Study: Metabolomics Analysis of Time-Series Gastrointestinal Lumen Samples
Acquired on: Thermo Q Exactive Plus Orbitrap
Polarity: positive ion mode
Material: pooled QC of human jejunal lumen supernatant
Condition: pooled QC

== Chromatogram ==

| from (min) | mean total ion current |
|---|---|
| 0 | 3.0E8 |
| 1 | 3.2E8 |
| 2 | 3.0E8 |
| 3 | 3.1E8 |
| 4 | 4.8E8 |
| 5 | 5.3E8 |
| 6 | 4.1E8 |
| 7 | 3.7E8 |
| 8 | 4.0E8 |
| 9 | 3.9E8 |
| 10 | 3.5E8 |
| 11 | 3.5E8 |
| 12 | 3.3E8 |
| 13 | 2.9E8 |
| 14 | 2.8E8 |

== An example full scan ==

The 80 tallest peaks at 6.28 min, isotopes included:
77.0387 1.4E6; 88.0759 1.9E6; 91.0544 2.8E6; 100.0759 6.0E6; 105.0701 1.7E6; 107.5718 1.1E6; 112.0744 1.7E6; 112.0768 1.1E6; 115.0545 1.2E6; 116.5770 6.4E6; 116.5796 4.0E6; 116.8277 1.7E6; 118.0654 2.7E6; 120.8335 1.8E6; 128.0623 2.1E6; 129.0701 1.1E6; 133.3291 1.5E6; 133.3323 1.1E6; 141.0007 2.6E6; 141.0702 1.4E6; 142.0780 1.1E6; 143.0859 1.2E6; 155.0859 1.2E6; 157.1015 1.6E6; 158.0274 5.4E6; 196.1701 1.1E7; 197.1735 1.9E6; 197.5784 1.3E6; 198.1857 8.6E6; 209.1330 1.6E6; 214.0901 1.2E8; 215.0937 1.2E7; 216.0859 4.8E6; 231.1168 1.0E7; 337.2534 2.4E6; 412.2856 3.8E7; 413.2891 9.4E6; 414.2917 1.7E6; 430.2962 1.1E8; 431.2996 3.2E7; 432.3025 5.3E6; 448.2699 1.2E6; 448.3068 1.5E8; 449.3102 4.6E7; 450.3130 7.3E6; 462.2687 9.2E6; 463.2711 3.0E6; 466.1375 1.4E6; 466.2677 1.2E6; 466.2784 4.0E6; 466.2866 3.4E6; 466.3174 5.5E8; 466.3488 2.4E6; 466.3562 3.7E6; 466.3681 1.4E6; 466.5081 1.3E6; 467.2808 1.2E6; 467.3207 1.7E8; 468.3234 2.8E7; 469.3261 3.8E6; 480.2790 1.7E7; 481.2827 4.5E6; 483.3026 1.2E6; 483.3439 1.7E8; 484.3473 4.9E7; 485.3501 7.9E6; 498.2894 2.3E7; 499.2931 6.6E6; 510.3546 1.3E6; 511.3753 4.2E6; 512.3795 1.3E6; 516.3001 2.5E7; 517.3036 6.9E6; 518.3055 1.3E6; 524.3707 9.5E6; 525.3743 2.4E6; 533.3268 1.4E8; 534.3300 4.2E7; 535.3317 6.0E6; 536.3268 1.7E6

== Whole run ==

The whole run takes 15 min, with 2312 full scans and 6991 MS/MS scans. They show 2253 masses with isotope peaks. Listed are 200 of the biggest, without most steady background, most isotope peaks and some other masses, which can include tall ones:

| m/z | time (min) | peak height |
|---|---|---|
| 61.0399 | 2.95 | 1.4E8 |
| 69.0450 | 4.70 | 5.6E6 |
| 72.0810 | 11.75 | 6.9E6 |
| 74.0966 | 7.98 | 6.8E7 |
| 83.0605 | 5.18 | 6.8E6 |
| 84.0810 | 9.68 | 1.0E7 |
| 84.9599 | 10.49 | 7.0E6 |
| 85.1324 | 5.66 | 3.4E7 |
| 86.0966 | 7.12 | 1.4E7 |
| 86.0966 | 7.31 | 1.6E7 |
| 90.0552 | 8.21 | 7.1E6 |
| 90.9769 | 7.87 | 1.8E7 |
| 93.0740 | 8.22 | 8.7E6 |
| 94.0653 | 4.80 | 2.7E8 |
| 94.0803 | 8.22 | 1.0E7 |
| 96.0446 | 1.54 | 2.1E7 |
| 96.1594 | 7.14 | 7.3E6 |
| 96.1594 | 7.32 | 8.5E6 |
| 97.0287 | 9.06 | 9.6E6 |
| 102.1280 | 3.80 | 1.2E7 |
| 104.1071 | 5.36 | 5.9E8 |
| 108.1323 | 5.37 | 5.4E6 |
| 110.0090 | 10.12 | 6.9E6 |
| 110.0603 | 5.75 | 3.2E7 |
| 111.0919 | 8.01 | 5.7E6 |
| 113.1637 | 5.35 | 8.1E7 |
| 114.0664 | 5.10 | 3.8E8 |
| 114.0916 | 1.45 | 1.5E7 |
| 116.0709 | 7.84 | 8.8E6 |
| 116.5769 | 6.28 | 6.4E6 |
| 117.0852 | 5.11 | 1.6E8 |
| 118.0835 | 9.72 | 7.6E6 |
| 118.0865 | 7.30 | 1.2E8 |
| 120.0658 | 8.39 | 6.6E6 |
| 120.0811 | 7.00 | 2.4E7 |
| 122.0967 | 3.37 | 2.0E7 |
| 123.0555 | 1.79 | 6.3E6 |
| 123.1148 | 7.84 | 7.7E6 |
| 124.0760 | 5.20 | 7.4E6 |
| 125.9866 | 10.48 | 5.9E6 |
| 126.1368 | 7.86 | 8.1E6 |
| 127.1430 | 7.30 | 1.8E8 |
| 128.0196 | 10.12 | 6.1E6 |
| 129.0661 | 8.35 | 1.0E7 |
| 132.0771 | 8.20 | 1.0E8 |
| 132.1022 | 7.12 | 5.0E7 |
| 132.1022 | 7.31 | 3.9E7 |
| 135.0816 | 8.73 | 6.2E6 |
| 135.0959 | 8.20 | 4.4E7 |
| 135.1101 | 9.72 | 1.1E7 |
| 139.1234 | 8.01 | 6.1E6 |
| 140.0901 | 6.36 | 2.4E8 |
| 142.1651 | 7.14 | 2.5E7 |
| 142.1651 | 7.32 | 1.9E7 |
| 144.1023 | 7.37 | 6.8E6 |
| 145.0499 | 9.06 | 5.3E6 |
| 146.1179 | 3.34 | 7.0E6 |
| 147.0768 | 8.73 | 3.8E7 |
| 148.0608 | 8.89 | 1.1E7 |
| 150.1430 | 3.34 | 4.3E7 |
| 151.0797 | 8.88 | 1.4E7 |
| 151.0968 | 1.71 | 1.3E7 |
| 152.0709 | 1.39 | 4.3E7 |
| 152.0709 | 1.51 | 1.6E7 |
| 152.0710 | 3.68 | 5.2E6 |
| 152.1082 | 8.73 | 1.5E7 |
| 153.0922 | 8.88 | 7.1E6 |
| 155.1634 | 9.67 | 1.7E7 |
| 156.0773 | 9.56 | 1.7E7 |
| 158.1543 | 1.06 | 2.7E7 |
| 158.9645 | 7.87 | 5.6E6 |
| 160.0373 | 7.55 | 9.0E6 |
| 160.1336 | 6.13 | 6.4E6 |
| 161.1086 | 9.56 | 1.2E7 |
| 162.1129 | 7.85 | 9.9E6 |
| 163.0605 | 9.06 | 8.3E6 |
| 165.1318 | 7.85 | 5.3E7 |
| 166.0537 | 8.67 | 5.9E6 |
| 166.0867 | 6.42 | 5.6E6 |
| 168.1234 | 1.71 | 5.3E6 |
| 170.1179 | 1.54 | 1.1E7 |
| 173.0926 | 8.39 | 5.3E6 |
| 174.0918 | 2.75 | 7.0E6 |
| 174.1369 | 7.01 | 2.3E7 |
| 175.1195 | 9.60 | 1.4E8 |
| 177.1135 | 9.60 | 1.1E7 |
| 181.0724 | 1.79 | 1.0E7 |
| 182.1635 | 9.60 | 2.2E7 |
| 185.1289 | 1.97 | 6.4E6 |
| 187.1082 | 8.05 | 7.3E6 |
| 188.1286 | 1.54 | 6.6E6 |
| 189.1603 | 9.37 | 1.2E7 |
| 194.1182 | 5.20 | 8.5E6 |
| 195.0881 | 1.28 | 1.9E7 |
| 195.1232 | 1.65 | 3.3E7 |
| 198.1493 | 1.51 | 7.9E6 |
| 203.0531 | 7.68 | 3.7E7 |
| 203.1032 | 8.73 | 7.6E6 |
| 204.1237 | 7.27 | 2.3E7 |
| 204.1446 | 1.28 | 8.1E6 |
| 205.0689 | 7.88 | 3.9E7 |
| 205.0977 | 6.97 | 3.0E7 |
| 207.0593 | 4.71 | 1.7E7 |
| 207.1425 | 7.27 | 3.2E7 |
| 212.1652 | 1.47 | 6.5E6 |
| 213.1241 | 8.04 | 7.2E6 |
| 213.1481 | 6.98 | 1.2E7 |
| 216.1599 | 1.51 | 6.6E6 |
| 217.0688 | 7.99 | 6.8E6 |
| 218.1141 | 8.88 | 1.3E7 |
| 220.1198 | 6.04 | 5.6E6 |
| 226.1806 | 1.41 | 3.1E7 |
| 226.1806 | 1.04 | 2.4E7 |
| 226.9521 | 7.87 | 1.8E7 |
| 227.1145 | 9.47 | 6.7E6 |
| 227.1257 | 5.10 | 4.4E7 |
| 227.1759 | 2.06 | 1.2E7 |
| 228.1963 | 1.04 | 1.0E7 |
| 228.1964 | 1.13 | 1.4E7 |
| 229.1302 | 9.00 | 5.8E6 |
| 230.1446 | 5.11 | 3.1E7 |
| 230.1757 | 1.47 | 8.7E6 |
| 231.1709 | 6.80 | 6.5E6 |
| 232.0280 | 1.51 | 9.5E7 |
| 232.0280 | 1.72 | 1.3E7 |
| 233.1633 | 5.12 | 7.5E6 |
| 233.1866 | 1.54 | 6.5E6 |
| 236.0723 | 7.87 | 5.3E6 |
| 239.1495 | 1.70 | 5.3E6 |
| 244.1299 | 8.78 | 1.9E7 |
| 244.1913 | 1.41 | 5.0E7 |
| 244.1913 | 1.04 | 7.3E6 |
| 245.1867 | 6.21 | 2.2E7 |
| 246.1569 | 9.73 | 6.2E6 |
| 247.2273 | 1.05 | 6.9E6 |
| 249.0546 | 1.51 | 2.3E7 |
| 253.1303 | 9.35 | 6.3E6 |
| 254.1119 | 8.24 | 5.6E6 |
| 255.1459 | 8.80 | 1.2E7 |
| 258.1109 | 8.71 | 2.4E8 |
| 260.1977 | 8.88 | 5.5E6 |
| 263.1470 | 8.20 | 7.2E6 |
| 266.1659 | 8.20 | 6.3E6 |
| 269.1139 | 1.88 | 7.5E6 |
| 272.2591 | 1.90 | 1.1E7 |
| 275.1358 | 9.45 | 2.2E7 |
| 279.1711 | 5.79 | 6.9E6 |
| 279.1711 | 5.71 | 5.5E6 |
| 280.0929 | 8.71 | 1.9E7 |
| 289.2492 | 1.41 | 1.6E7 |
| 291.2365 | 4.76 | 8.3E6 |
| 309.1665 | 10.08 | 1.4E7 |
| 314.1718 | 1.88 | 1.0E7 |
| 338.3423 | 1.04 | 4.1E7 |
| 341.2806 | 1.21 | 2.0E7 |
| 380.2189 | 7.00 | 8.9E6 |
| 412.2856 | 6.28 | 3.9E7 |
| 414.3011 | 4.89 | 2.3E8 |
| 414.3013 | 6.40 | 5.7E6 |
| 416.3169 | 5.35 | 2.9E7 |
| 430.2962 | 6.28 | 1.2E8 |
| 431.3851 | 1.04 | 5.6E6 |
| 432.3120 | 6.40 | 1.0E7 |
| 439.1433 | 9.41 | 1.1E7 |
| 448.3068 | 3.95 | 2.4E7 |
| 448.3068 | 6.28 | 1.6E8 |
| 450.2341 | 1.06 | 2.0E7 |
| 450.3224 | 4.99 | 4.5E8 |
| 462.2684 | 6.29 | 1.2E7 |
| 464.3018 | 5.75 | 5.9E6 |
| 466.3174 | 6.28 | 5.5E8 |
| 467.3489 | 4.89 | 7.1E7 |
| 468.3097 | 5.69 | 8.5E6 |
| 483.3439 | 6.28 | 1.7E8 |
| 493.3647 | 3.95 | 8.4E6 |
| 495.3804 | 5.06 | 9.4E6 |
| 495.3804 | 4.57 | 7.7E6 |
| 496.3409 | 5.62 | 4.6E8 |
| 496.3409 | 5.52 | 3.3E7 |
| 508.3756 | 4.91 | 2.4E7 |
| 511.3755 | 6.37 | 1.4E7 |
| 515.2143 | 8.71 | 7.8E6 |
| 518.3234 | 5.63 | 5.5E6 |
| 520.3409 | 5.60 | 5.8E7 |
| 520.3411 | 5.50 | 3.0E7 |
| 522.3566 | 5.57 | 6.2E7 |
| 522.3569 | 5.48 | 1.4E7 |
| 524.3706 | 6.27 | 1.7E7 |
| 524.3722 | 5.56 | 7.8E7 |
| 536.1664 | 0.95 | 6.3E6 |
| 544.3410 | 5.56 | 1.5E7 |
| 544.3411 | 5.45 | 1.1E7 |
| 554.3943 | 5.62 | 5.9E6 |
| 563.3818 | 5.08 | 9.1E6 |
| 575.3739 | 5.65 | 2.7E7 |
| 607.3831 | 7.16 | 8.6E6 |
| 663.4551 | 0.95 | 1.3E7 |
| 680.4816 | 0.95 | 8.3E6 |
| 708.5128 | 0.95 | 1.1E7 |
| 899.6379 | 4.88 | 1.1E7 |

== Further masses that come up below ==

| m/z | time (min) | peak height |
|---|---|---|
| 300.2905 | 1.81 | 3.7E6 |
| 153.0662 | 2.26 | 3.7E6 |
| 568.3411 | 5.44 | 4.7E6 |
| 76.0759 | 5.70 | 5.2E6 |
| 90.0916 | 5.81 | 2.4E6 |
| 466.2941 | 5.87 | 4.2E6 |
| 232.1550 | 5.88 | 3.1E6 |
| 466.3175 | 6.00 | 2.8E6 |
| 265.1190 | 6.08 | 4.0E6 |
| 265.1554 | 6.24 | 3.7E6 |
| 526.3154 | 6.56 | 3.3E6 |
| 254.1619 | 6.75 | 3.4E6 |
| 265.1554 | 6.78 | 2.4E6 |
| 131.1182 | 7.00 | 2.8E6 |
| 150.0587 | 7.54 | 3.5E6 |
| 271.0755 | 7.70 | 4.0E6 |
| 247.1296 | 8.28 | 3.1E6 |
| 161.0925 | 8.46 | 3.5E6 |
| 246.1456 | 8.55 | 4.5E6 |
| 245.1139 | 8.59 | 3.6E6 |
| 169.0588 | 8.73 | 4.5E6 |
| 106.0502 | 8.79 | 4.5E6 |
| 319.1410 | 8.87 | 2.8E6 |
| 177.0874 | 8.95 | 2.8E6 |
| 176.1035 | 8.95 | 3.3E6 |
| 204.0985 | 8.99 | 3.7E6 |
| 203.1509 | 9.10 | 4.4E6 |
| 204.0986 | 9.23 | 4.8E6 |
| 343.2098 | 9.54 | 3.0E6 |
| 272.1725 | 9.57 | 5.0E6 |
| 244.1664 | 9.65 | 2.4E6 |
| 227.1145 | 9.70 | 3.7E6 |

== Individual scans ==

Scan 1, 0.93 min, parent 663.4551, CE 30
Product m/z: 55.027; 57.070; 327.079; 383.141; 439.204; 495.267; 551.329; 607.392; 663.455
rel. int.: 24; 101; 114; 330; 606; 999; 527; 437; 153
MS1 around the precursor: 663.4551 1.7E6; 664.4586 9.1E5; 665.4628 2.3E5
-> Neutral formula C42H63O4P ([M+H]+); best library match Tris(2,4-di-tert-butylphenyl)phosphate, SMILES CC(C)(C)c1ccc(OP(=O)(Oc2ccc(C(C)(C)C)cc2C(C)(C)C)Oc2ccc(C(C)(C)C)cc2C(C)(C)C)c(C(C)(C)C)c1. A positional isomer or stereoisomer could give the same spectrum.
Peak formulas, by exact mass:
383.141 C22H24O4P+
439.204 C26H32O4P+
495.267 C30H40O4P+
551.329 C34H48O4P+
607.392 C38H56O4P+
663.455 precursor

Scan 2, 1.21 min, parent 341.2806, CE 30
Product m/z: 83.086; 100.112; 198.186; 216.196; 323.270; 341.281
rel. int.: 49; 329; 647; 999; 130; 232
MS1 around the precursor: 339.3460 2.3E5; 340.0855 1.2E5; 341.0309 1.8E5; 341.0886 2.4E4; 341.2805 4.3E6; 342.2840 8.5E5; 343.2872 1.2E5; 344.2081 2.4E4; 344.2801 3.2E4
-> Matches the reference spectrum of CUDA (internal standard). Formula C19H36N2O3, ion [M+H]+, structure O=C(O)CCCCCCCCCCCN=C(O)NC1CCCCC1. The spectrum does not place double bonds or branches.
Peak formulas, by exact mass:
83.086 C6H11+
100.112 C6H14N+
198.186 C12H24NO+
216.196 C12H26NO2+
323.270 C19H35N2O2+
341.281 precursor

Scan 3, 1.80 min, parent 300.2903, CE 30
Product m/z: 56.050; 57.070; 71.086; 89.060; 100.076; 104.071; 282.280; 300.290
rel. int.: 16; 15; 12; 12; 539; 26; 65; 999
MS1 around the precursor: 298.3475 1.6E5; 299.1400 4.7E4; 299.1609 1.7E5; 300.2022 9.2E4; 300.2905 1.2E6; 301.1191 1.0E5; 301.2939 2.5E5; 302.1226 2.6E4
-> Likely the lipid SPB 18:1;O2 (C18H37NO2, [M+H]+). (p = 0.86).
Peak formulas, by exact mass:
100.076 C5H10NO+
104.071 C4H10NO2+
282.280 C18H36NO+
300.290 precursor

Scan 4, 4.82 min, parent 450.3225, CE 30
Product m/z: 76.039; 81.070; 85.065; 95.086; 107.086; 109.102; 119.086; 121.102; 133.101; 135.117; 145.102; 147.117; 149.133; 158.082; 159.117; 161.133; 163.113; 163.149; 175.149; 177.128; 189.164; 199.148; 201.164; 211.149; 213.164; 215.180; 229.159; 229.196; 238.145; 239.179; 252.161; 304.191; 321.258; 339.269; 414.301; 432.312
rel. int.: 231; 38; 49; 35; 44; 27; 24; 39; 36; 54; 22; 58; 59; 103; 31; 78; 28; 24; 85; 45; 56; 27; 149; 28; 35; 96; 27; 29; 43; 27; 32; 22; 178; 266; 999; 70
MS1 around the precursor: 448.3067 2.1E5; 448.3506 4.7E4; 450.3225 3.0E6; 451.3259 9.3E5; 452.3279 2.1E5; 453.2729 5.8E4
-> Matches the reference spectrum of Glycoursodeoxycholic acid. Formula C26H43NO5, ion [M+H]+, structure CC(CCC(=O)NCC(=O)O)C1CCC2C3C(O)CC4CC(O)CCC4(C)C3CCC12C. Alternative with the same formula: glycodeoxycholic acid (CC(CCC(=O)NCC(=O)O)C1CCC2C3CCC4CC(O)CCC4(C)C3CC(O)C12C).
Peak formulas, by exact mass:
76.039 C2H6NO2+
81.070 C6H9+
85.065 C5H9O+
95.086 C7H11+
107.086 C8H11+
109.102 C8H13+
119.086 C9H11+
121.102 C9H13+
133.101 C10H13+
135.117 C10H15+
145.102 C11H13+
147.117 C11H15+
149.133 C11H17+
158.082 C7H12NO3+
159.117 C12H15+
161.133 C12H17+
163.113 C11H15O+
163.149 C12H19+
175.149 C13H19+
177.128 C12H17O+
189.164 C14H21+
199.148 C15H19+
201.164 C15H21+
211.149 C16H19+
213.164 C16H21+
215.180 C16H23+
229.159 C16H21O+
229.196 C17H25+
238.145 C13H20NO3+
239.179 C18H23+
252.161 C14H22NO3+
321.258 C24H33+
339.269 C24H35O+
414.301 C26H40NO3+
432.312 C26H42NO4+

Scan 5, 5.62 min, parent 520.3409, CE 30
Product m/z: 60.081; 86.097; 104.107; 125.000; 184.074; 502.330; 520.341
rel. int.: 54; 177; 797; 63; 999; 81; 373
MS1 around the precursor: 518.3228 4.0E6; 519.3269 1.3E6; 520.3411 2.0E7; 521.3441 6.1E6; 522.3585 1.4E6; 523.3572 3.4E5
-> Lipid: LPC 18:2 (C26H50NO7P, [M+H]+).
Peak formulas, by exact mass:
60.081 C3H10N+
86.097 C5H12N+
104.107 C5H14NO+
125.000 C2H6O4P+
184.074 C5H15NO4P+
502.330 C26H49NO6P+
520.341 precursor

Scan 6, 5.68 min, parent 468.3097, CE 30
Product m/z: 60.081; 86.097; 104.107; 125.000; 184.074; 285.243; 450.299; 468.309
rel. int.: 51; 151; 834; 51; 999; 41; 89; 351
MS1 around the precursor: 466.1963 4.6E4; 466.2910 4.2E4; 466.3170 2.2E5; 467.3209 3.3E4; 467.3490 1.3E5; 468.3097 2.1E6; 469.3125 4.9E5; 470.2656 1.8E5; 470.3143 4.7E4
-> Level 3: LPC 14:0 | C22H46NO7P | [M+H]+.
Peak formulas, by exact mass:
60.081 C3H10N+
86.097 C5H12N+
104.107 C5H14NO+
125.000 C2H6O4P+
184.074 C5H15NO4P+
285.243 C17H33O3+
450.299 C22H45NO6P+
468.309 precursor

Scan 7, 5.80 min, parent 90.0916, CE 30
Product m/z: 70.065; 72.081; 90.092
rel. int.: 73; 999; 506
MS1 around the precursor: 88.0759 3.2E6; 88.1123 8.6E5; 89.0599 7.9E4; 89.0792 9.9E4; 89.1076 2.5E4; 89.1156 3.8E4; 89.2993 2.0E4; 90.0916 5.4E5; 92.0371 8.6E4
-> [M+H]+ of C4H11NO, probably Dimethylethanolamine, CN(C)CCO. (p = 0.77).
Candidates for C4H11NO [M+H]+, with the chance of each:
Dimethylethanolamine, CN(C)CCO (77%)
none of these (23%)
Peak formulas, by exact mass:
72.081 C4H10N+
90.092 precursor

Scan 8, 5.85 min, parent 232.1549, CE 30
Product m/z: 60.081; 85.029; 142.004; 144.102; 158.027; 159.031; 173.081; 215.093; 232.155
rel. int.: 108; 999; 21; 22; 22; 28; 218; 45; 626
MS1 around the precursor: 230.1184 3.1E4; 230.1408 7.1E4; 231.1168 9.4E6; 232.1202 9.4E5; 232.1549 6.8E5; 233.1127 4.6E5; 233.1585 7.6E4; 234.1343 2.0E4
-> C11H22NO4, seen as [M]+: CAR 4:0.
Peak formulas, by exact mass:
60.081 C3H10N+
85.029 C4H5O2+
144.102 C7H14NO2+
173.081 C8H13O4+
232.155 precursor

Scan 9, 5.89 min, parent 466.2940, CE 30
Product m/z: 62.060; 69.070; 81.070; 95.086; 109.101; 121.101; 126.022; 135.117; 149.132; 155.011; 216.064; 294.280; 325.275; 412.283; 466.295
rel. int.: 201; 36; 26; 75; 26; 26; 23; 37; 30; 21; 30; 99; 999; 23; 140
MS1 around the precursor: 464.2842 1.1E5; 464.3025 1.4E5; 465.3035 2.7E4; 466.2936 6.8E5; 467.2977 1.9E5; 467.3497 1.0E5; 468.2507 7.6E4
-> Level 3: LPE 17:1 | C22H44NO7P | [M+H]+. The chain is known only by its carbons and double bonds.
Peak formulas, by exact mass:
62.060 C2H8NO+
95.086 C7H11+
294.280 C19H36NO+
325.275 C20H37O3+
466.295 precursor

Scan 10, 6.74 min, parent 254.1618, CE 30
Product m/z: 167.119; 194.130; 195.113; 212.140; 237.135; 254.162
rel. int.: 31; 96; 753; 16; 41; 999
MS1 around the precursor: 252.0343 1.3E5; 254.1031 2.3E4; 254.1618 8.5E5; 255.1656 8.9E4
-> [M+H]+ of C11H19N5O2; a weak lead is Verpacamide A, NC(N)=NCCCC1NC(=O)C2CCCN2C1=O or something close to it. (p = 0.60).
Peak formulas, by exact mass:
167.119 C9H15N2O+
194.130 C10H16N3O+
195.113 C10H15N2O2+
237.135 C11H17N4O2+
254.162 precursor

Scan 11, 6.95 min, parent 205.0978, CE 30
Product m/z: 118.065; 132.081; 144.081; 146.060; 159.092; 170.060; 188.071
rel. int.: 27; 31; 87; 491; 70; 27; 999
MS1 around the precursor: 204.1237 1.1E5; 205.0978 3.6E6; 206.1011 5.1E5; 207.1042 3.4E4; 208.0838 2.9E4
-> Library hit: Tryptophan; C11H12N2O2; [M+H]+; NC(Cc1c[nH]c2ccccc12)C(=O)O. Ambiguous: O=C(O)CNCc1c[nH]c2ccccc12 fits too.
Peak formulas, by exact mass:
118.065 C8H8N+
132.081 C9H10N+
144.081 C10H10N+
146.060 C9H8NO+
159.092 C10H11N2+
170.060 C11H8NO+
188.071 C11H10NO2+

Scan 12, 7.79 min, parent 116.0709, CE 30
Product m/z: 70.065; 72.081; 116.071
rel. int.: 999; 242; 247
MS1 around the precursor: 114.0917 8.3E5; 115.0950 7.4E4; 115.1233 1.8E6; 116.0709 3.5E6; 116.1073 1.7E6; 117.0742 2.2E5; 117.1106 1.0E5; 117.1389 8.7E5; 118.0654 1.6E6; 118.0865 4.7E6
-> [M+H]+ of C5H9NO2, probably Proline, O=C(O)C1CCCN1. (p = 0.86).
Candidates for C5H9NO2 [M+H]+, with the chance of each:
Proline, O=C(O)C1CCCN1 (86%)
none of these (14%)
Peak formulas, by exact mass:
70.065 C4H8N+ pyrrolinium (proline/pyrrolidine immonium)
72.081 C4H10N+
116.071 precursor

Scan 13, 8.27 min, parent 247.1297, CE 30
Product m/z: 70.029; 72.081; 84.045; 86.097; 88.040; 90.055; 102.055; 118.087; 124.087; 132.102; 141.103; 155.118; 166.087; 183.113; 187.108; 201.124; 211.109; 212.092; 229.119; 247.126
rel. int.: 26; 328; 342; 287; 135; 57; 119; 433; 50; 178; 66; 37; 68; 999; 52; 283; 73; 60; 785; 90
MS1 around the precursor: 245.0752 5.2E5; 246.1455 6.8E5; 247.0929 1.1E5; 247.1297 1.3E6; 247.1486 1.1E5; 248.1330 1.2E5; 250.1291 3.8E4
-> [M+H]+ of C10H18N2O5; a weak lead is H-glu-val-oh, CC(C)C(NC(=O)C(N)CCC(=O)O)C(=O)O or something close to it. (p = 0.63). Likely class: Carboxylic acids and derivatives.
Peak formulas, by exact mass:
72.081 C4H10N+
84.045 C4H6NO+
86.097 C5H12N+
88.040 C3H6NO2+
90.055 C3H8NO2+
102.055 C4H8NO2+
118.087 C5H12NO2+
132.102 C6H14NO2+
141.103 C7H13N2O+
166.087 C9H12NO2+
183.113 C9H15N2O2+
187.108 C8H15N2O3+
201.124 C9H17N2O3+
211.109 C10H15N2O3+
212.092 C10H14NO4+
229.119 C10H17N2O4+

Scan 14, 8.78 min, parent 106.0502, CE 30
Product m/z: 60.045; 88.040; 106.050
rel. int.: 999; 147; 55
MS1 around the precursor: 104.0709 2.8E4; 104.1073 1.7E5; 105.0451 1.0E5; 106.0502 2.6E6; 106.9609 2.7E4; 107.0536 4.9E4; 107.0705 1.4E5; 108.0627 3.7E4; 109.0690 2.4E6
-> [M+H]+ of C3H7NO3, probably SERINE, NC(CO)C(=O)O. (p = 0.82).
Candidates for C3H7NO3 [M+H]+, with the chance of each:
SERINE, NC(CO)C(=O)O (82%)
none of these (18%)
Peak formulas, by exact mass:
60.045 C2H6NO+
88.040 C3H6NO2+
106.050 precursor

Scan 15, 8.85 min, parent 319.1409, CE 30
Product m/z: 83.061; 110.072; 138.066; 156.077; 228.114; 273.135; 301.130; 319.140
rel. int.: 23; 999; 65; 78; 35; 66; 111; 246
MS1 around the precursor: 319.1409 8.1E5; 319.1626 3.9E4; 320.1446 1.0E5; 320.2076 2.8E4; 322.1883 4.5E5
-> [M+H]+ of C15H18N4O4; a weak lead is histidyltyrosine, NC(Cc1cnc[nH]1)C(=O)NC(Cc1ccc(O)cc1)C(=O)O or something close to it. (p = 0.52).
Candidates for C15H18N4O4 [M+H]+, with the chance of each:
histidyltyrosine, NC(Cc1cnc[nH]1)C(=O)NC(Cc1ccc(O)cc1)C(=O)O (35%)
none of these (65%)
Peak formulas, by exact mass:
110.072 C5H8N3+
138.066 C6H8N3O+
156.077 C6H10N3O2+
273.135 C14H17N4O2+
301.130 C15H17N4O3+
319.140 precursor

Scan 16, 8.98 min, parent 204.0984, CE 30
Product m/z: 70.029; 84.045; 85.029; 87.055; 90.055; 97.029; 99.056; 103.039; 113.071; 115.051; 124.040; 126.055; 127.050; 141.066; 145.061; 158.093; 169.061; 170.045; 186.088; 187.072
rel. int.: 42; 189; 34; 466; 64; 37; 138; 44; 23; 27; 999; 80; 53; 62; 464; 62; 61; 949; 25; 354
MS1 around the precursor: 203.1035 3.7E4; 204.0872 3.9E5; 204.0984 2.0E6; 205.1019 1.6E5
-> [M+H]+ of C7H13N3O4; a weak lead is Asn-Ala, CC(NC(=O)C(N)CC(N)=O)C(=O)O or something close to it. (p = 0.66).
Peak formulas, by exact mass:
70.029 C3H4NO+
84.045 C4H6NO+
87.055 C3H7N2O+
90.055 C3H8NO2+
99.056 C4H7N2O+
103.039 C4H7O3+
124.040 C6H6NO2+
126.055 C6H8NO2+
127.050 C5H7N2O2+
141.066 C6H9N2O2+
145.061 C5H9N2O3+
158.093 C6H12N3O2+
169.061 C7H9N2O3+
187.072 C7H11N2O4+

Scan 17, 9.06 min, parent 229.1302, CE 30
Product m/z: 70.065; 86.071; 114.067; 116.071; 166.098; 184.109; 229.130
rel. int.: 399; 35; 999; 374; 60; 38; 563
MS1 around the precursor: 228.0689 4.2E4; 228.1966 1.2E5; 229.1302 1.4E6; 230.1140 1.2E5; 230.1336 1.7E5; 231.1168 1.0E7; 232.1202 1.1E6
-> Level 2: N(delta)-(5-Methyl-4-oxo-2-imidazolin-2-yl)ornithine | C9H16N4O3 | [M+H]+ | CC1N=C(NCCCC(N)C(=O)O)NC1=O Alternative with the same formula: Cc1[nH]c(NCCCC(N)C(=O)O)nc1O.
Peak formulas, by exact mass:
70.065 C4H8N+
86.071 C3H8N3+
114.067 C4H8N3O+
116.071 C5H10NO2+
166.098 C8H12N3O+
184.109 C8H14N3O2+
229.130 precursor

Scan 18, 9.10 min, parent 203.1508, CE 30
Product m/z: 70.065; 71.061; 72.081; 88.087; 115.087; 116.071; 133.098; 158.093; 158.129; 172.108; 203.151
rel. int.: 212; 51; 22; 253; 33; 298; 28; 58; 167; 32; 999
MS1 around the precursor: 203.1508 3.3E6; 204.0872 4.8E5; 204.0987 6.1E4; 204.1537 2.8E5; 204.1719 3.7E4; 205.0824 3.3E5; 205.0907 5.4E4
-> Tentatively Symmetric dimethylarginine, CN=C(NC)NCCCC(N)C(=O)O (C8H18N4O2, [M+H]+). (p = 0.53). Likely class: Carboxylic acids and derivatives.
Candidates for C8H18N4O2 [M+H]+, with the chance of each:
Symmetric dimethylarginine, CN=C(NC)NCCCC(N)C(=O)O (53%)
N,N-dimethylarginine, [H]N=C(NCCCC(N)C(=O)O)N(C)C (12%)
none of these (35%)
Peak formulas, by exact mass:
70.065 C4H8N+
71.061 C3H7N2+
72.081 C4H10N+
88.087 C3H10N3+
115.087 C5H11N2O+
116.071 C5H10NO2+
133.098 C5H13N2O2+
158.093 C6H12N3O2+
158.129 C7H16N3O+
172.108 C7H14N3O2+
203.151 precursor

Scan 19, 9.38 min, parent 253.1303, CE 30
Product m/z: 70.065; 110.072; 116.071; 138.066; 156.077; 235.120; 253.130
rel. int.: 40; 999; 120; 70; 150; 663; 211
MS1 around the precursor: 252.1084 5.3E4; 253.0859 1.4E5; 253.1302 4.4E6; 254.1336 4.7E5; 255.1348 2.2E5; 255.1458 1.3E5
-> [M+H]+ of C11H16N4O3; a weak lead is Histidylproline, NC(Cc1c[nH]cn1)C(=O)N1CCCC1C(=O)O or something close to it. (p = 0.54).
Peak formulas, by exact mass:
110.072 C5H8N3+
116.071 C5H10NO2+
138.066 C6H8N3O+
156.077 C6H10N3O2+
235.120 C11H15N4O2+
253.130 precursor

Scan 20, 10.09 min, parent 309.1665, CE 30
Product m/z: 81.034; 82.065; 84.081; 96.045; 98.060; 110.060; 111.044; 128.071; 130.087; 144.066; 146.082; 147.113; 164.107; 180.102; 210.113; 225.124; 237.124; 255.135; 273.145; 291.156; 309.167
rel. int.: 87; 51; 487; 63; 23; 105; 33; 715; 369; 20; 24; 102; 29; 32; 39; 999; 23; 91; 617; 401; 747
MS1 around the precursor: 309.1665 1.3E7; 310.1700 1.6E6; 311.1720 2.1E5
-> [M+H]+, C12H24N2O7, NC(CCCCNCC(=O)C(O)C(O)C(O)CO)C(=O)O, fructosyl-lysine [level 2] No standard was run, so an isomer is possible.
Peak formulas, by exact mass:
81.034 C5H5O+
82.065 C5H8N+
84.081 C5H10N+
96.045 C5H6NO+
98.060 C5H8NO+
110.060 C6H8NO+
111.044 C6H7O2+
128.071 C6H10NO2+
130.087 C6H12NO2+
144.066 C6H10NO3+
146.082 C6H12NO3+
147.113 C6H15N2O2+
164.107 C10H14NO+
180.102 C10H14NO2+
225.124 C11H17N2O3+
237.124 C12H17N2O3+
255.135 C12H19N2O4+
273.145 C12H21N2O5+
291.156 C12H23N2O6+
309.167 precursor

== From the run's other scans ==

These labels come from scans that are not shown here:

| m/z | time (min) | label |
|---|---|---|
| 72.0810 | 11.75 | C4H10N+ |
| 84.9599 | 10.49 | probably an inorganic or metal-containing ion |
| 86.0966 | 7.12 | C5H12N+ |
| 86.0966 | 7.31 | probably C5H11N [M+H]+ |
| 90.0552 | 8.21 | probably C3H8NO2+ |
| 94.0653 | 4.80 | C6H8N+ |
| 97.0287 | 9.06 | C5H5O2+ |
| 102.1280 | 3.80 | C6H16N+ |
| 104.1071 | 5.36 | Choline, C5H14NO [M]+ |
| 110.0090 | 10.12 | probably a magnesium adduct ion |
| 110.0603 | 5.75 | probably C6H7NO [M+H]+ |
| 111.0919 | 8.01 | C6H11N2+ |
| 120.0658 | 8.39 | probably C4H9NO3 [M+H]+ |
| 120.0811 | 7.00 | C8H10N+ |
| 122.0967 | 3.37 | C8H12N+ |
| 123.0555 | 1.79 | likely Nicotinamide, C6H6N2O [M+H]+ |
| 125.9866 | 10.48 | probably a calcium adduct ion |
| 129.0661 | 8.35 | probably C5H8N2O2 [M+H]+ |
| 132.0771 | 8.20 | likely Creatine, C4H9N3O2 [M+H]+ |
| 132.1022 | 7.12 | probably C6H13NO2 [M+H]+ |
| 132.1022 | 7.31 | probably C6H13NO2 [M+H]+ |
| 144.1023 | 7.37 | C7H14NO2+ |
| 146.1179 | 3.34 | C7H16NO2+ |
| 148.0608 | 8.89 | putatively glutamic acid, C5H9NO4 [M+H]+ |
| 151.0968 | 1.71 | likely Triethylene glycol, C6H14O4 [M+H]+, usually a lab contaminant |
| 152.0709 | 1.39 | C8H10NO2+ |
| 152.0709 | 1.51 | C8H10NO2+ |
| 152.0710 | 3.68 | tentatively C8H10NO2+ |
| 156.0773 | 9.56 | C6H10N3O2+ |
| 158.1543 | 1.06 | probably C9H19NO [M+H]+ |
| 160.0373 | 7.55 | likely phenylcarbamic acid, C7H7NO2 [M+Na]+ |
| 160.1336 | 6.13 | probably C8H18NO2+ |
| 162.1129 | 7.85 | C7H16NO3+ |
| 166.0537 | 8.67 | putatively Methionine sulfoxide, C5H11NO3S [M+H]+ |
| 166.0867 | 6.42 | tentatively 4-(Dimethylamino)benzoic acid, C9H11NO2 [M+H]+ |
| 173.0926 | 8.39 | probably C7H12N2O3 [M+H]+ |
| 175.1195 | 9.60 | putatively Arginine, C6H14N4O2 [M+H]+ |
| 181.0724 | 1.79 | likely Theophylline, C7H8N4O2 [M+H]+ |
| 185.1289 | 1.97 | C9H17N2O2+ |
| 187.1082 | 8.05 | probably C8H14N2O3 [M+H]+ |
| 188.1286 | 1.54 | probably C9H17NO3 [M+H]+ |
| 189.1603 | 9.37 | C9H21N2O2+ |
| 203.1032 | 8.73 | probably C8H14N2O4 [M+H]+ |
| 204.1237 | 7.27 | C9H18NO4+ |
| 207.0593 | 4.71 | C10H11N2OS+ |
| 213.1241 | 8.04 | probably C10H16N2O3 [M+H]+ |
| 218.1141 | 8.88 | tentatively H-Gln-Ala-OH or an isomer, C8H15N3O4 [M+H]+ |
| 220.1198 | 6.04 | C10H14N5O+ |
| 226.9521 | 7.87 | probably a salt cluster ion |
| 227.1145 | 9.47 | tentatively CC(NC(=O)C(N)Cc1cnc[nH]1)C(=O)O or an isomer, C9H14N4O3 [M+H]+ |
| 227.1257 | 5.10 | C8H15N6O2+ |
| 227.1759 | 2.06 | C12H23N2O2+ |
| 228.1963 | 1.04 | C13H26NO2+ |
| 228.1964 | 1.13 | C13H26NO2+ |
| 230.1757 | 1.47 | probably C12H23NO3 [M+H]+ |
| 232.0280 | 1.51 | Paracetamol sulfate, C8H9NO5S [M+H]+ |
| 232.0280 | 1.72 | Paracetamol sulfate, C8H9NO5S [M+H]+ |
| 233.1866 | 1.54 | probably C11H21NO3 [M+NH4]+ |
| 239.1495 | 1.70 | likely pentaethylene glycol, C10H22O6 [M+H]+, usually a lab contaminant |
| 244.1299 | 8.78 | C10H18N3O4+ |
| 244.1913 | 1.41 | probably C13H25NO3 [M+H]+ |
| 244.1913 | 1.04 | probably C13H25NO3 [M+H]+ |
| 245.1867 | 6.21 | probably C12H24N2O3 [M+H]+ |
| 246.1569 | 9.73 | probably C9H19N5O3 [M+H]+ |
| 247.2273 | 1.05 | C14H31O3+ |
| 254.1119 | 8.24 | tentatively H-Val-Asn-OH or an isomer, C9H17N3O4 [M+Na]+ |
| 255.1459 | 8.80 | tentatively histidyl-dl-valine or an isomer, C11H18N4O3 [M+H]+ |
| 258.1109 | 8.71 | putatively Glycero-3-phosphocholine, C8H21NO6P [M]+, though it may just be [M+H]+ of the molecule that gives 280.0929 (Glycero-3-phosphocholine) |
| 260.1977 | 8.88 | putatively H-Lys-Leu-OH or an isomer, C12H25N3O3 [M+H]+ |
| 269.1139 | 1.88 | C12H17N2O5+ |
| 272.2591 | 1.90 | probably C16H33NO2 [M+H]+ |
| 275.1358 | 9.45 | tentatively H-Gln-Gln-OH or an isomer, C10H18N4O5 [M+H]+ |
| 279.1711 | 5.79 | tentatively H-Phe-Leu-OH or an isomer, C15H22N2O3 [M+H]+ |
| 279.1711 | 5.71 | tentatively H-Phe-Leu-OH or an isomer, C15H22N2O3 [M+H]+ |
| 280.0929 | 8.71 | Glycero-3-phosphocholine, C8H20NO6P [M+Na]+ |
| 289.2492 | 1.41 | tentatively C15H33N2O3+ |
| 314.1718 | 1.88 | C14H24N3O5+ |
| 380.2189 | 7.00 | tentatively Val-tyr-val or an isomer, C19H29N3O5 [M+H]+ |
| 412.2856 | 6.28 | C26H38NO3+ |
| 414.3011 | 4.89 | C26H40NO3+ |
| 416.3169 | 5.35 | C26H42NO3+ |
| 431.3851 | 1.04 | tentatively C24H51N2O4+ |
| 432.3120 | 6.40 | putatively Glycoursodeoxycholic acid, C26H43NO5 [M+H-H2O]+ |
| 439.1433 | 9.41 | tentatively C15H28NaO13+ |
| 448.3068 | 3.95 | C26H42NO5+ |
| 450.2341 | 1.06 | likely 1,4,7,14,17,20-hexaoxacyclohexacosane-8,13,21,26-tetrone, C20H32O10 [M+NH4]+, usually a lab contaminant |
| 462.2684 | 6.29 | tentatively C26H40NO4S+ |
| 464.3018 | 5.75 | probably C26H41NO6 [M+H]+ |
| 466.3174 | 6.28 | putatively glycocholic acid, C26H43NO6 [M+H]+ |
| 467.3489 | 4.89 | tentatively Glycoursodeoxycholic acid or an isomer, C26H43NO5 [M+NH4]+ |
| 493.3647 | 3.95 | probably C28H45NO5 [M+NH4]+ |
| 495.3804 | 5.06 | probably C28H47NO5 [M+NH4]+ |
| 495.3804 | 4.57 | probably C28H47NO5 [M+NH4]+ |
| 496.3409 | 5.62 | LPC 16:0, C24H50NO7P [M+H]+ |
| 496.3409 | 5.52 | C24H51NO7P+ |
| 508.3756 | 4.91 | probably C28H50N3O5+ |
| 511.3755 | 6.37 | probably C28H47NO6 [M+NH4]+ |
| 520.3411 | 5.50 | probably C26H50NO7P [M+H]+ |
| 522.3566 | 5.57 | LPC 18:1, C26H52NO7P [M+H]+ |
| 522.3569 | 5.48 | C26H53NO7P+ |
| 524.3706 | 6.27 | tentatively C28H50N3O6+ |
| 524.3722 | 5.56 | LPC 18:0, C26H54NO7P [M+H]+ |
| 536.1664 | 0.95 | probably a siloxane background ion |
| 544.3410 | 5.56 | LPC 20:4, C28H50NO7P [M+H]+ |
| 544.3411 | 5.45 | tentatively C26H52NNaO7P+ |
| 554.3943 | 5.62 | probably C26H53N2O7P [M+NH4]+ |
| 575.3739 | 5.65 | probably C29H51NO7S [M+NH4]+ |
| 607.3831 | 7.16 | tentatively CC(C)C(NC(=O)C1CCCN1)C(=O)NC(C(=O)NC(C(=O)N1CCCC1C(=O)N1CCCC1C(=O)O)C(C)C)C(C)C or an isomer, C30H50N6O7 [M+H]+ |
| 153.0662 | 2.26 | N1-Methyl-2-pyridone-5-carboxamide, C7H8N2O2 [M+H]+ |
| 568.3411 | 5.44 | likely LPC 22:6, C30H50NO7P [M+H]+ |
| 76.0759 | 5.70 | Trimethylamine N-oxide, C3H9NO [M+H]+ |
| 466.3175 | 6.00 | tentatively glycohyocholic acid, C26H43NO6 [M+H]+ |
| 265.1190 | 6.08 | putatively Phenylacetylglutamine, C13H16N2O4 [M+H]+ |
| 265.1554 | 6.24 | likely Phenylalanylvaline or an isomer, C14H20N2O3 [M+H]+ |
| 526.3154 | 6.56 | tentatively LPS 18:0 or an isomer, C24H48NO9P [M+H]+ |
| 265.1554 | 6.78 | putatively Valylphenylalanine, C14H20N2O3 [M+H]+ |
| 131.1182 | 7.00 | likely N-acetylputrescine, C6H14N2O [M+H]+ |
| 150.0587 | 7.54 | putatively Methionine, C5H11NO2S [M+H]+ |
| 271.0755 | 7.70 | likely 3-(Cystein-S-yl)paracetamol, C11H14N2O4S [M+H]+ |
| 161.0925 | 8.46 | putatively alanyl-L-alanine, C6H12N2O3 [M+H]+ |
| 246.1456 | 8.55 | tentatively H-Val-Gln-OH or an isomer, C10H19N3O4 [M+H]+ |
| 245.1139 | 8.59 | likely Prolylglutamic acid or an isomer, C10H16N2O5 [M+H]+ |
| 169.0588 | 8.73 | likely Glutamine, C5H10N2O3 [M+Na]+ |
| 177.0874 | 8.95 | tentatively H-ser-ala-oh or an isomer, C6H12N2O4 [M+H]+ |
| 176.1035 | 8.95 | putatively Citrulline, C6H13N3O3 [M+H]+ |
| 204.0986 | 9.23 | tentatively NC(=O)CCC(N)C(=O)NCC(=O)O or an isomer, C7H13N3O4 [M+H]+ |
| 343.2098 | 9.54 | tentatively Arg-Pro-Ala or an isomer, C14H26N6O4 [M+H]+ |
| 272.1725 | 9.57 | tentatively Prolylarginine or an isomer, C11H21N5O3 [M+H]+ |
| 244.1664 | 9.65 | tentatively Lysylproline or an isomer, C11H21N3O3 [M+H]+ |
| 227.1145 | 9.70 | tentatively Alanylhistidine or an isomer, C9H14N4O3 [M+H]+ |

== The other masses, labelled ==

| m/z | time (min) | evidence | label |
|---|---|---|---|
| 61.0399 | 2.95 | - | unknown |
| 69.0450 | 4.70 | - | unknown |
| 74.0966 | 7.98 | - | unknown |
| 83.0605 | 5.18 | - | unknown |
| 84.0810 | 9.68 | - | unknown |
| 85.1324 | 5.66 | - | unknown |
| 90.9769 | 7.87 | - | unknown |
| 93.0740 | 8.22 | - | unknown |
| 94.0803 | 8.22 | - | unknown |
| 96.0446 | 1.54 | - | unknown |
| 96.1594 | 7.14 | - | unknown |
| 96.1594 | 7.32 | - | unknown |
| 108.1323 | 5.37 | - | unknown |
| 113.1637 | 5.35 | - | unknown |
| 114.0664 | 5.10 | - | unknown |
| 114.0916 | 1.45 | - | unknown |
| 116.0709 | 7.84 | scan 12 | likely Proline, C5H9NO2 [M+H]+ |
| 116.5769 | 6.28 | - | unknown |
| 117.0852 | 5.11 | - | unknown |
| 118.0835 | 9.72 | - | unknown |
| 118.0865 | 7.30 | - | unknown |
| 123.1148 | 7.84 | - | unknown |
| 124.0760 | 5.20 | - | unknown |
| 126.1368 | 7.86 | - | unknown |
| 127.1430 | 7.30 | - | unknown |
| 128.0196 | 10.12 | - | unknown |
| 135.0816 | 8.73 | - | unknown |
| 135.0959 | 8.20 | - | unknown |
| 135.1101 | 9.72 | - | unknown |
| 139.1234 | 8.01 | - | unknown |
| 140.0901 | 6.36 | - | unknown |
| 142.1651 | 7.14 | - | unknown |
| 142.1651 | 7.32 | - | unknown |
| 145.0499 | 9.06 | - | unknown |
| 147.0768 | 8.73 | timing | probably [M+H]+ of the molecule that gives 169.0588 (likely Glutamine) |
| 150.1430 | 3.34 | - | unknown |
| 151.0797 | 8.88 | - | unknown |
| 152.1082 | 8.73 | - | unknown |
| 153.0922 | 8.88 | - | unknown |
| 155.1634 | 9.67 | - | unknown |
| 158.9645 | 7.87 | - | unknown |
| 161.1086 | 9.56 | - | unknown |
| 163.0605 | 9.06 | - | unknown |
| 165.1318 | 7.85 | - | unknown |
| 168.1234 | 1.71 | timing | probably [M+NH4]+ of the molecule that gives 151.0968 (likely Triethylene glycol), usually a lab contaminant |
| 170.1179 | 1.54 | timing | probably [M+H-H2O]+ of the molecule that gives 188.1286 (C9H17NO3) |
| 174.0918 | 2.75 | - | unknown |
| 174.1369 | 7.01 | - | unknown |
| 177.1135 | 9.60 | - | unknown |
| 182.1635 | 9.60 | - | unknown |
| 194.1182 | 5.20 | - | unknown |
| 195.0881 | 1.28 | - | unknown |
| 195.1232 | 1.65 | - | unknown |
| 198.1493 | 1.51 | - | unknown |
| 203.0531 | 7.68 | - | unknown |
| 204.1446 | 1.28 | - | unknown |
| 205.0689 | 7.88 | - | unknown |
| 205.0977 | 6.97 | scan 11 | putatively Tryptophan or an isomer, C11H12N2O2 [M+H]+ |
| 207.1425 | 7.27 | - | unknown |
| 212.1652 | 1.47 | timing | probably [M+H-H2O]+ of the molecule that gives 230.1757 (C12H23NO3) |
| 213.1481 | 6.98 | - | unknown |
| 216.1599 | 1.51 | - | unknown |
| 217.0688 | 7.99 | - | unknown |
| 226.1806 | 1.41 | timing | probably [M+H-H2O]+ of the molecule that gives 244.1913 (C13H25NO3) |
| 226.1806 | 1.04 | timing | probably [M+H-H2O]+ of the molecule that gives 244.1913 (C13H25NO3) |
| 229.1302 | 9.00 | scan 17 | putatively N(delta)-(5-Methyl-4-oxo-2-imidazolin-2-yl)ornithine or an isomer, C9H16N4O3 [M+H]+ |
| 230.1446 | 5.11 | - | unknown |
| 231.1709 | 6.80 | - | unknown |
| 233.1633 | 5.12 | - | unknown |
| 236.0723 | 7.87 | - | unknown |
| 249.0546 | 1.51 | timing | probably [M+NH4]+ of the molecule that gives 232.0280 (Paracetamol sulfate) |
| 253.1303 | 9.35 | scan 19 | tentatively Histidylproline or an isomer, C11H16N4O3 [M+H]+ |
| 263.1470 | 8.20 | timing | probably [2M+H]+ of the molecule that gives 132.0771 (likely Creatine) |
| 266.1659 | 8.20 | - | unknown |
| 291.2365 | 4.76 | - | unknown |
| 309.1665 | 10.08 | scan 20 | putatively fructosyl-lysine, C12H24N2O7 [M+H]+ |
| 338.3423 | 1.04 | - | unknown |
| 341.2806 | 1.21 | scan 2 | putatively CUDA (internal standard) or an isomer, C19H36N2O3 [M+H]+, often an added standard |
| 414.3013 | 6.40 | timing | probably [M+H-2H2O]+ of the molecule that gives 432.3120 (putatively Glycoursodeoxycholic acid) |
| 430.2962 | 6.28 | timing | probably [M+H-2H2O]+ of the molecule that gives 466.3174 (putatively glycocholic acid) |
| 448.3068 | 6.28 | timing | probably [M+H-H2O]+ of the molecule that gives 466.3174 (putatively glycocholic acid) |
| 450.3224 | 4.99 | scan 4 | putatively Glycoursodeoxycholic acid or an isomer, C26H43NO5 [M+H]+ |
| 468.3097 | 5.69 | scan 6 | LPC 14:0, C22H46NO7P [M+H]+ |
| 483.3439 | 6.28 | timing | probably [M+NH4]+ of the molecule that gives 466.3174 (putatively glycocholic acid) |
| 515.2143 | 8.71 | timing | probably [2M+H]+ of the molecule that gives 280.0929 (Glycero-3-phosphocholine) |
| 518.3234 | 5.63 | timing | probably [M+Na]+ of the molecule that gives 496.3409 (LPC 16:0) |
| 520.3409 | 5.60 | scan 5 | LPC 18:2, C26H50NO7P [M+H]+ |
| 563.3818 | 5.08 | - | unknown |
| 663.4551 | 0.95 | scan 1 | putatively Tris(2,4-di-tert-butylphenyl)phosphate, C42H63O4P [M+H]+, usually a lab contaminant |
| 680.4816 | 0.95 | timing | probably [M+NH4]+ of the molecule that gives 663.4551 (putatively Tris(2,4-di-tert-butylphenyl)phosphate), usually a lab contaminant |
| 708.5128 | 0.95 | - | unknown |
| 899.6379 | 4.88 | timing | probably [2M+H]+ of the molecule that gives 467.3489 (tentatively Glycoursodeoxycholic acid or an isomer) |
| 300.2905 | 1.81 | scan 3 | likely SPB 18:1;O2, C18H37NO2 [M+H]+ |
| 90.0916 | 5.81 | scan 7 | likely Dimethylethanolamine, C4H11NO [M+H]+ |
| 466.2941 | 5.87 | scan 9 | LPE 17:1, C22H44NO7P [M+H]+ |
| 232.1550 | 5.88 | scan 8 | putatively CAR 4:0, C11H22NO4 [M]+ |
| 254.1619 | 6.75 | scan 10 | tentatively Verpacamide A or an isomer, C11H19N5O2 [M+H]+ |
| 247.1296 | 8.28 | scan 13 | tentatively H-glu-val-oh or an isomer, C10H18N2O5 [M+H]+ |
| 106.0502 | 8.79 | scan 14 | likely SERINE, C3H7NO3 [M+H]+ |
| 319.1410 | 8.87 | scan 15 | tentatively histidyltyrosine or an isomer, C15H18N4O4 [M+H]+ |
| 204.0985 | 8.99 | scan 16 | tentatively Asn-Ala or an isomer, C7H13N3O4 [M+H]+ |
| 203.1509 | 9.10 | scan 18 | tentatively Symmetric dimethylarginine, C8H18N4O2 [M+H]+ |

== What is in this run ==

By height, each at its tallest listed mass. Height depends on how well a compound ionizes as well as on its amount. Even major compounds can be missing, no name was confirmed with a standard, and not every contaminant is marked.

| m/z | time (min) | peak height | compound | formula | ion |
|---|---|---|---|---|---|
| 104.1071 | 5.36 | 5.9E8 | Choline | C5H14NO | [M]+ |
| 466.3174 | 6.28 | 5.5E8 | putatively glycocholic acid | C26H43NO6 | [M+H]+ |
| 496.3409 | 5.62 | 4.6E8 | LPC 16:0 | C24H50NO7P | [M+H]+ |
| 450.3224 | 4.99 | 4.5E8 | putatively Glycoursodeoxycholic acid or an isomer | C26H43NO5 | [M+H]+ |
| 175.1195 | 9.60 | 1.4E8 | putatively Arginine | C6H14N4O2 | [M+H]+ |
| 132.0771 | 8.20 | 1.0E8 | likely Creatine | C4H9N3O2 | [M+H]+ |
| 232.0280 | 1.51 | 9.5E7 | Paracetamol sulfate | C8H9NO5S | [M+H]+ |
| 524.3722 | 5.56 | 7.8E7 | LPC 18:0 | C26H54NO7P | [M+H]+ |
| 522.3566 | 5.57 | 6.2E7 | LPC 18:1 | C26H52NO7P | [M+H]+ |
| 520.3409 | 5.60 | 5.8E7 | LPC 18:2 | C26H50NO7P | [M+H]+ |
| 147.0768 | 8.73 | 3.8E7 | likely Glutamine | C5H10N2O3 | probably [M+H]+ |
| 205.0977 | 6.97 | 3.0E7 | putatively Tryptophan or an isomer | C11H12N2O2 | [M+H]+ |
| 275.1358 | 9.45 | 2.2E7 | tentatively H-Gln-Gln-OH or an isomer | C10H18N4O5 | [M+H]+ |
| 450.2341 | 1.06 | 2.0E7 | likely 1,4,7,14,17,20-hexaoxacyclohexacosane-8,13,21,26-tetrone, usually a lab contaminant | C20H32O10 | [M+NH4]+ |
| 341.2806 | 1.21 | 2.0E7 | putatively CUDA (internal standard) or an isomer, often an added standard | C19H36N2O3 | [M+H]+ |
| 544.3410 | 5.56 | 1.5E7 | LPC 20:4 | C28H50NO7P | [M+H]+ |
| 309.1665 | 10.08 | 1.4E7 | putatively fructosyl-lysine | C12H24N2O7 | [M+H]+ |
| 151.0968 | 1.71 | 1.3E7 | likely Triethylene glycol, usually a lab contaminant | C6H14O4 | [M+H]+ |
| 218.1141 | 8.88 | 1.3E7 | tentatively H-Gln-Ala-OH or an isomer | C8H15N3O4 | [M+H]+ |
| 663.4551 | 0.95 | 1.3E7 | putatively Tris(2,4-di-tert-butylphenyl)phosphate, usually a lab contaminant | C42H63O4P | [M+H]+ |
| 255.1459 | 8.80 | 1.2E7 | tentatively histidyl-dl-valine or an isomer | C11H18N4O3 | [M+H]+ |
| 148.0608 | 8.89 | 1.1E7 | putatively glutamic acid | C5H9NO4 | [M+H]+ |
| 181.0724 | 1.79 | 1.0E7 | likely Theophylline | C7H8N4O2 | [M+H]+ |
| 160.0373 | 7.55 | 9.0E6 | likely phenylcarbamic acid | C7H7NO2 | [M+Na]+ |
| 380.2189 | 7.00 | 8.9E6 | tentatively Val-tyr-val or an isomer | C19H29N3O5 | [M+H]+ |
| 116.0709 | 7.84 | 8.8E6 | likely Proline | C5H9NO2 | [M+H]+ |
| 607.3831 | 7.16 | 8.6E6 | tentatively CC(C)C(NC(=O)C1CCCN1)C(=O)NC(C(=O)NC(C(=O)N1CCCC1C(=O)N1CCCC1C(=O)O)C(C)C)C(C)C or an isomer | C30H50N6O7 | [M+H]+ |
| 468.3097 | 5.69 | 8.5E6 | LPC 14:0 | C22H46NO7P | [M+H]+ |
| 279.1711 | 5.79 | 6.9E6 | tentatively H-Phe-Leu-OH or an isomer | C15H22N2O3 | [M+H]+ |
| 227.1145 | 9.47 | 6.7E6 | tentatively CC(NC(=O)C(N)Cc1cnc[nH]1)C(=O)O or an isomer | C9H14N4O3 | [M+H]+ |
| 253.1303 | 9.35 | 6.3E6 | tentatively Histidylproline or an isomer | C11H16N4O3 | [M+H]+ |
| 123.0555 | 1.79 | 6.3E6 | likely Nicotinamide | C6H6N2O | [M+H]+ |
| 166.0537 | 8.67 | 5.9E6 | putatively Methionine sulfoxide | C5H11NO3S | [M+H]+ |
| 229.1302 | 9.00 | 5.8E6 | putatively N(delta)-(5-Methyl-4-oxo-2-imidazolin-2-yl)ornithine or an isomer | C9H16N4O3 | [M+H]+ |
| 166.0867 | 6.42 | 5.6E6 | tentatively 4-(Dimethylamino)benzoic acid | C9H11NO2 | [M+H]+ |
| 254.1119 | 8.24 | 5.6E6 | tentatively H-Val-Asn-OH or an isomer | C9H17N3O4 | [M+Na]+ |
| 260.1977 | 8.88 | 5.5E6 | putatively H-Lys-Leu-OH or an isomer | C12H25N3O3 | [M+H]+ |
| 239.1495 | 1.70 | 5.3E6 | likely pentaethylene glycol, usually a lab contaminant | C10H22O6 | [M+H]+ |
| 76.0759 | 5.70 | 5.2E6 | Trimethylamine N-oxide | C3H9NO | [M+H]+ |
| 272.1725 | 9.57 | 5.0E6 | tentatively Prolylarginine or an isomer | C11H21N5O3 | [M+H]+ |
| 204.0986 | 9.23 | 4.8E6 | tentatively NC(=O)CCC(N)C(=O)NCC(=O)O or an isomer | C7H13N3O4 | [M+H]+ |
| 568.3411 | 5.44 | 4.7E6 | likely LPC 22:6 | C30H50NO7P | [M+H]+ |
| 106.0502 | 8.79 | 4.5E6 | likely SERINE | C3H7NO3 | [M+H]+ |
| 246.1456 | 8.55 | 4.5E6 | tentatively H-Val-Gln-OH or an isomer | C10H19N3O4 | [M+H]+ |
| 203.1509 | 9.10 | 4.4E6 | tentatively Symmetric dimethylarginine | C8H18N4O2 | [M+H]+ |
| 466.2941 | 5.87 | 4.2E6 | LPE 17:1 | C22H44NO7P | [M+H]+ |
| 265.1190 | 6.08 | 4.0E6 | putatively Phenylacetylglutamine | C13H16N2O4 | [M+H]+ |
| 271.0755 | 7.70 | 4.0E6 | likely 3-(Cystein-S-yl)paracetamol | C11H14N2O4S | [M+H]+ |
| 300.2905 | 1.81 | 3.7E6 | likely SPB 18:1;O2 | C18H37NO2 | [M+H]+ |
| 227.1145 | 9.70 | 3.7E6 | tentatively Alanylhistidine or an isomer | C9H14N4O3 | [M+H]+ |
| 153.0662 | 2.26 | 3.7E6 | N1-Methyl-2-pyridone-5-carboxamide | C7H8N2O2 | [M+H]+ |
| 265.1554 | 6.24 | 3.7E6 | likely Phenylalanylvaline or an isomer | C14H20N2O3 | [M+H]+ |
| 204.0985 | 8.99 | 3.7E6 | tentatively Asn-Ala or an isomer | C7H13N3O4 | [M+H]+ |
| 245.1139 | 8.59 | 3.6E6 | likely Prolylglutamic acid or an isomer | C10H16N2O5 | [M+H]+ |
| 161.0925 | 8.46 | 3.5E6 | putatively alanyl-L-alanine | C6H12N2O3 | [M+H]+ |
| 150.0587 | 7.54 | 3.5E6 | putatively Methionine | C5H11NO2S | [M+H]+ |
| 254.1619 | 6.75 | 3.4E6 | tentatively Verpacamide A or an isomer | C11H19N5O2 | [M+H]+ |
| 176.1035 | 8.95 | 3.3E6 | putatively Citrulline | C6H13N3O3 | [M+H]+ |
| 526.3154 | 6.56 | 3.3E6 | tentatively LPS 18:0 or an isomer | C24H48NO9P | [M+H]+ |
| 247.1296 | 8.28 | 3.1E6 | tentatively H-glu-val-oh or an isomer | C10H18N2O5 | [M+H]+ |
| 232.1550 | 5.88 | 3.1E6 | putatively CAR 4:0 | C11H22NO4 | [M]+ |
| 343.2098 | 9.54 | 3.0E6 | tentatively Arg-Pro-Ala or an isomer | C14H26N6O4 | [M+H]+ |
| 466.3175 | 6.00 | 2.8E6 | tentatively glycohyocholic acid | C26H43NO6 | [M+H]+ |
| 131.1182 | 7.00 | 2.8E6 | likely N-acetylputrescine | C6H14N2O | [M+H]+ |
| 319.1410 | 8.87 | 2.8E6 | tentatively histidyltyrosine or an isomer | C15H18N4O4 | [M+H]+ |
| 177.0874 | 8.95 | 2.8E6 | tentatively H-ser-ala-oh or an isomer | C6H12N2O4 | [M+H]+ |
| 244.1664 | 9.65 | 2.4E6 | tentatively Lysylproline or an isomer | C11H21N3O3 | [M+H]+ |
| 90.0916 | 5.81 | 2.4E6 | likely Dimethylethanolamine | C4H11NO | [M+H]+ |
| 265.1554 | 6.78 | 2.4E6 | putatively Valylphenylalanine | C14H20N2O3 | [M+H]+ |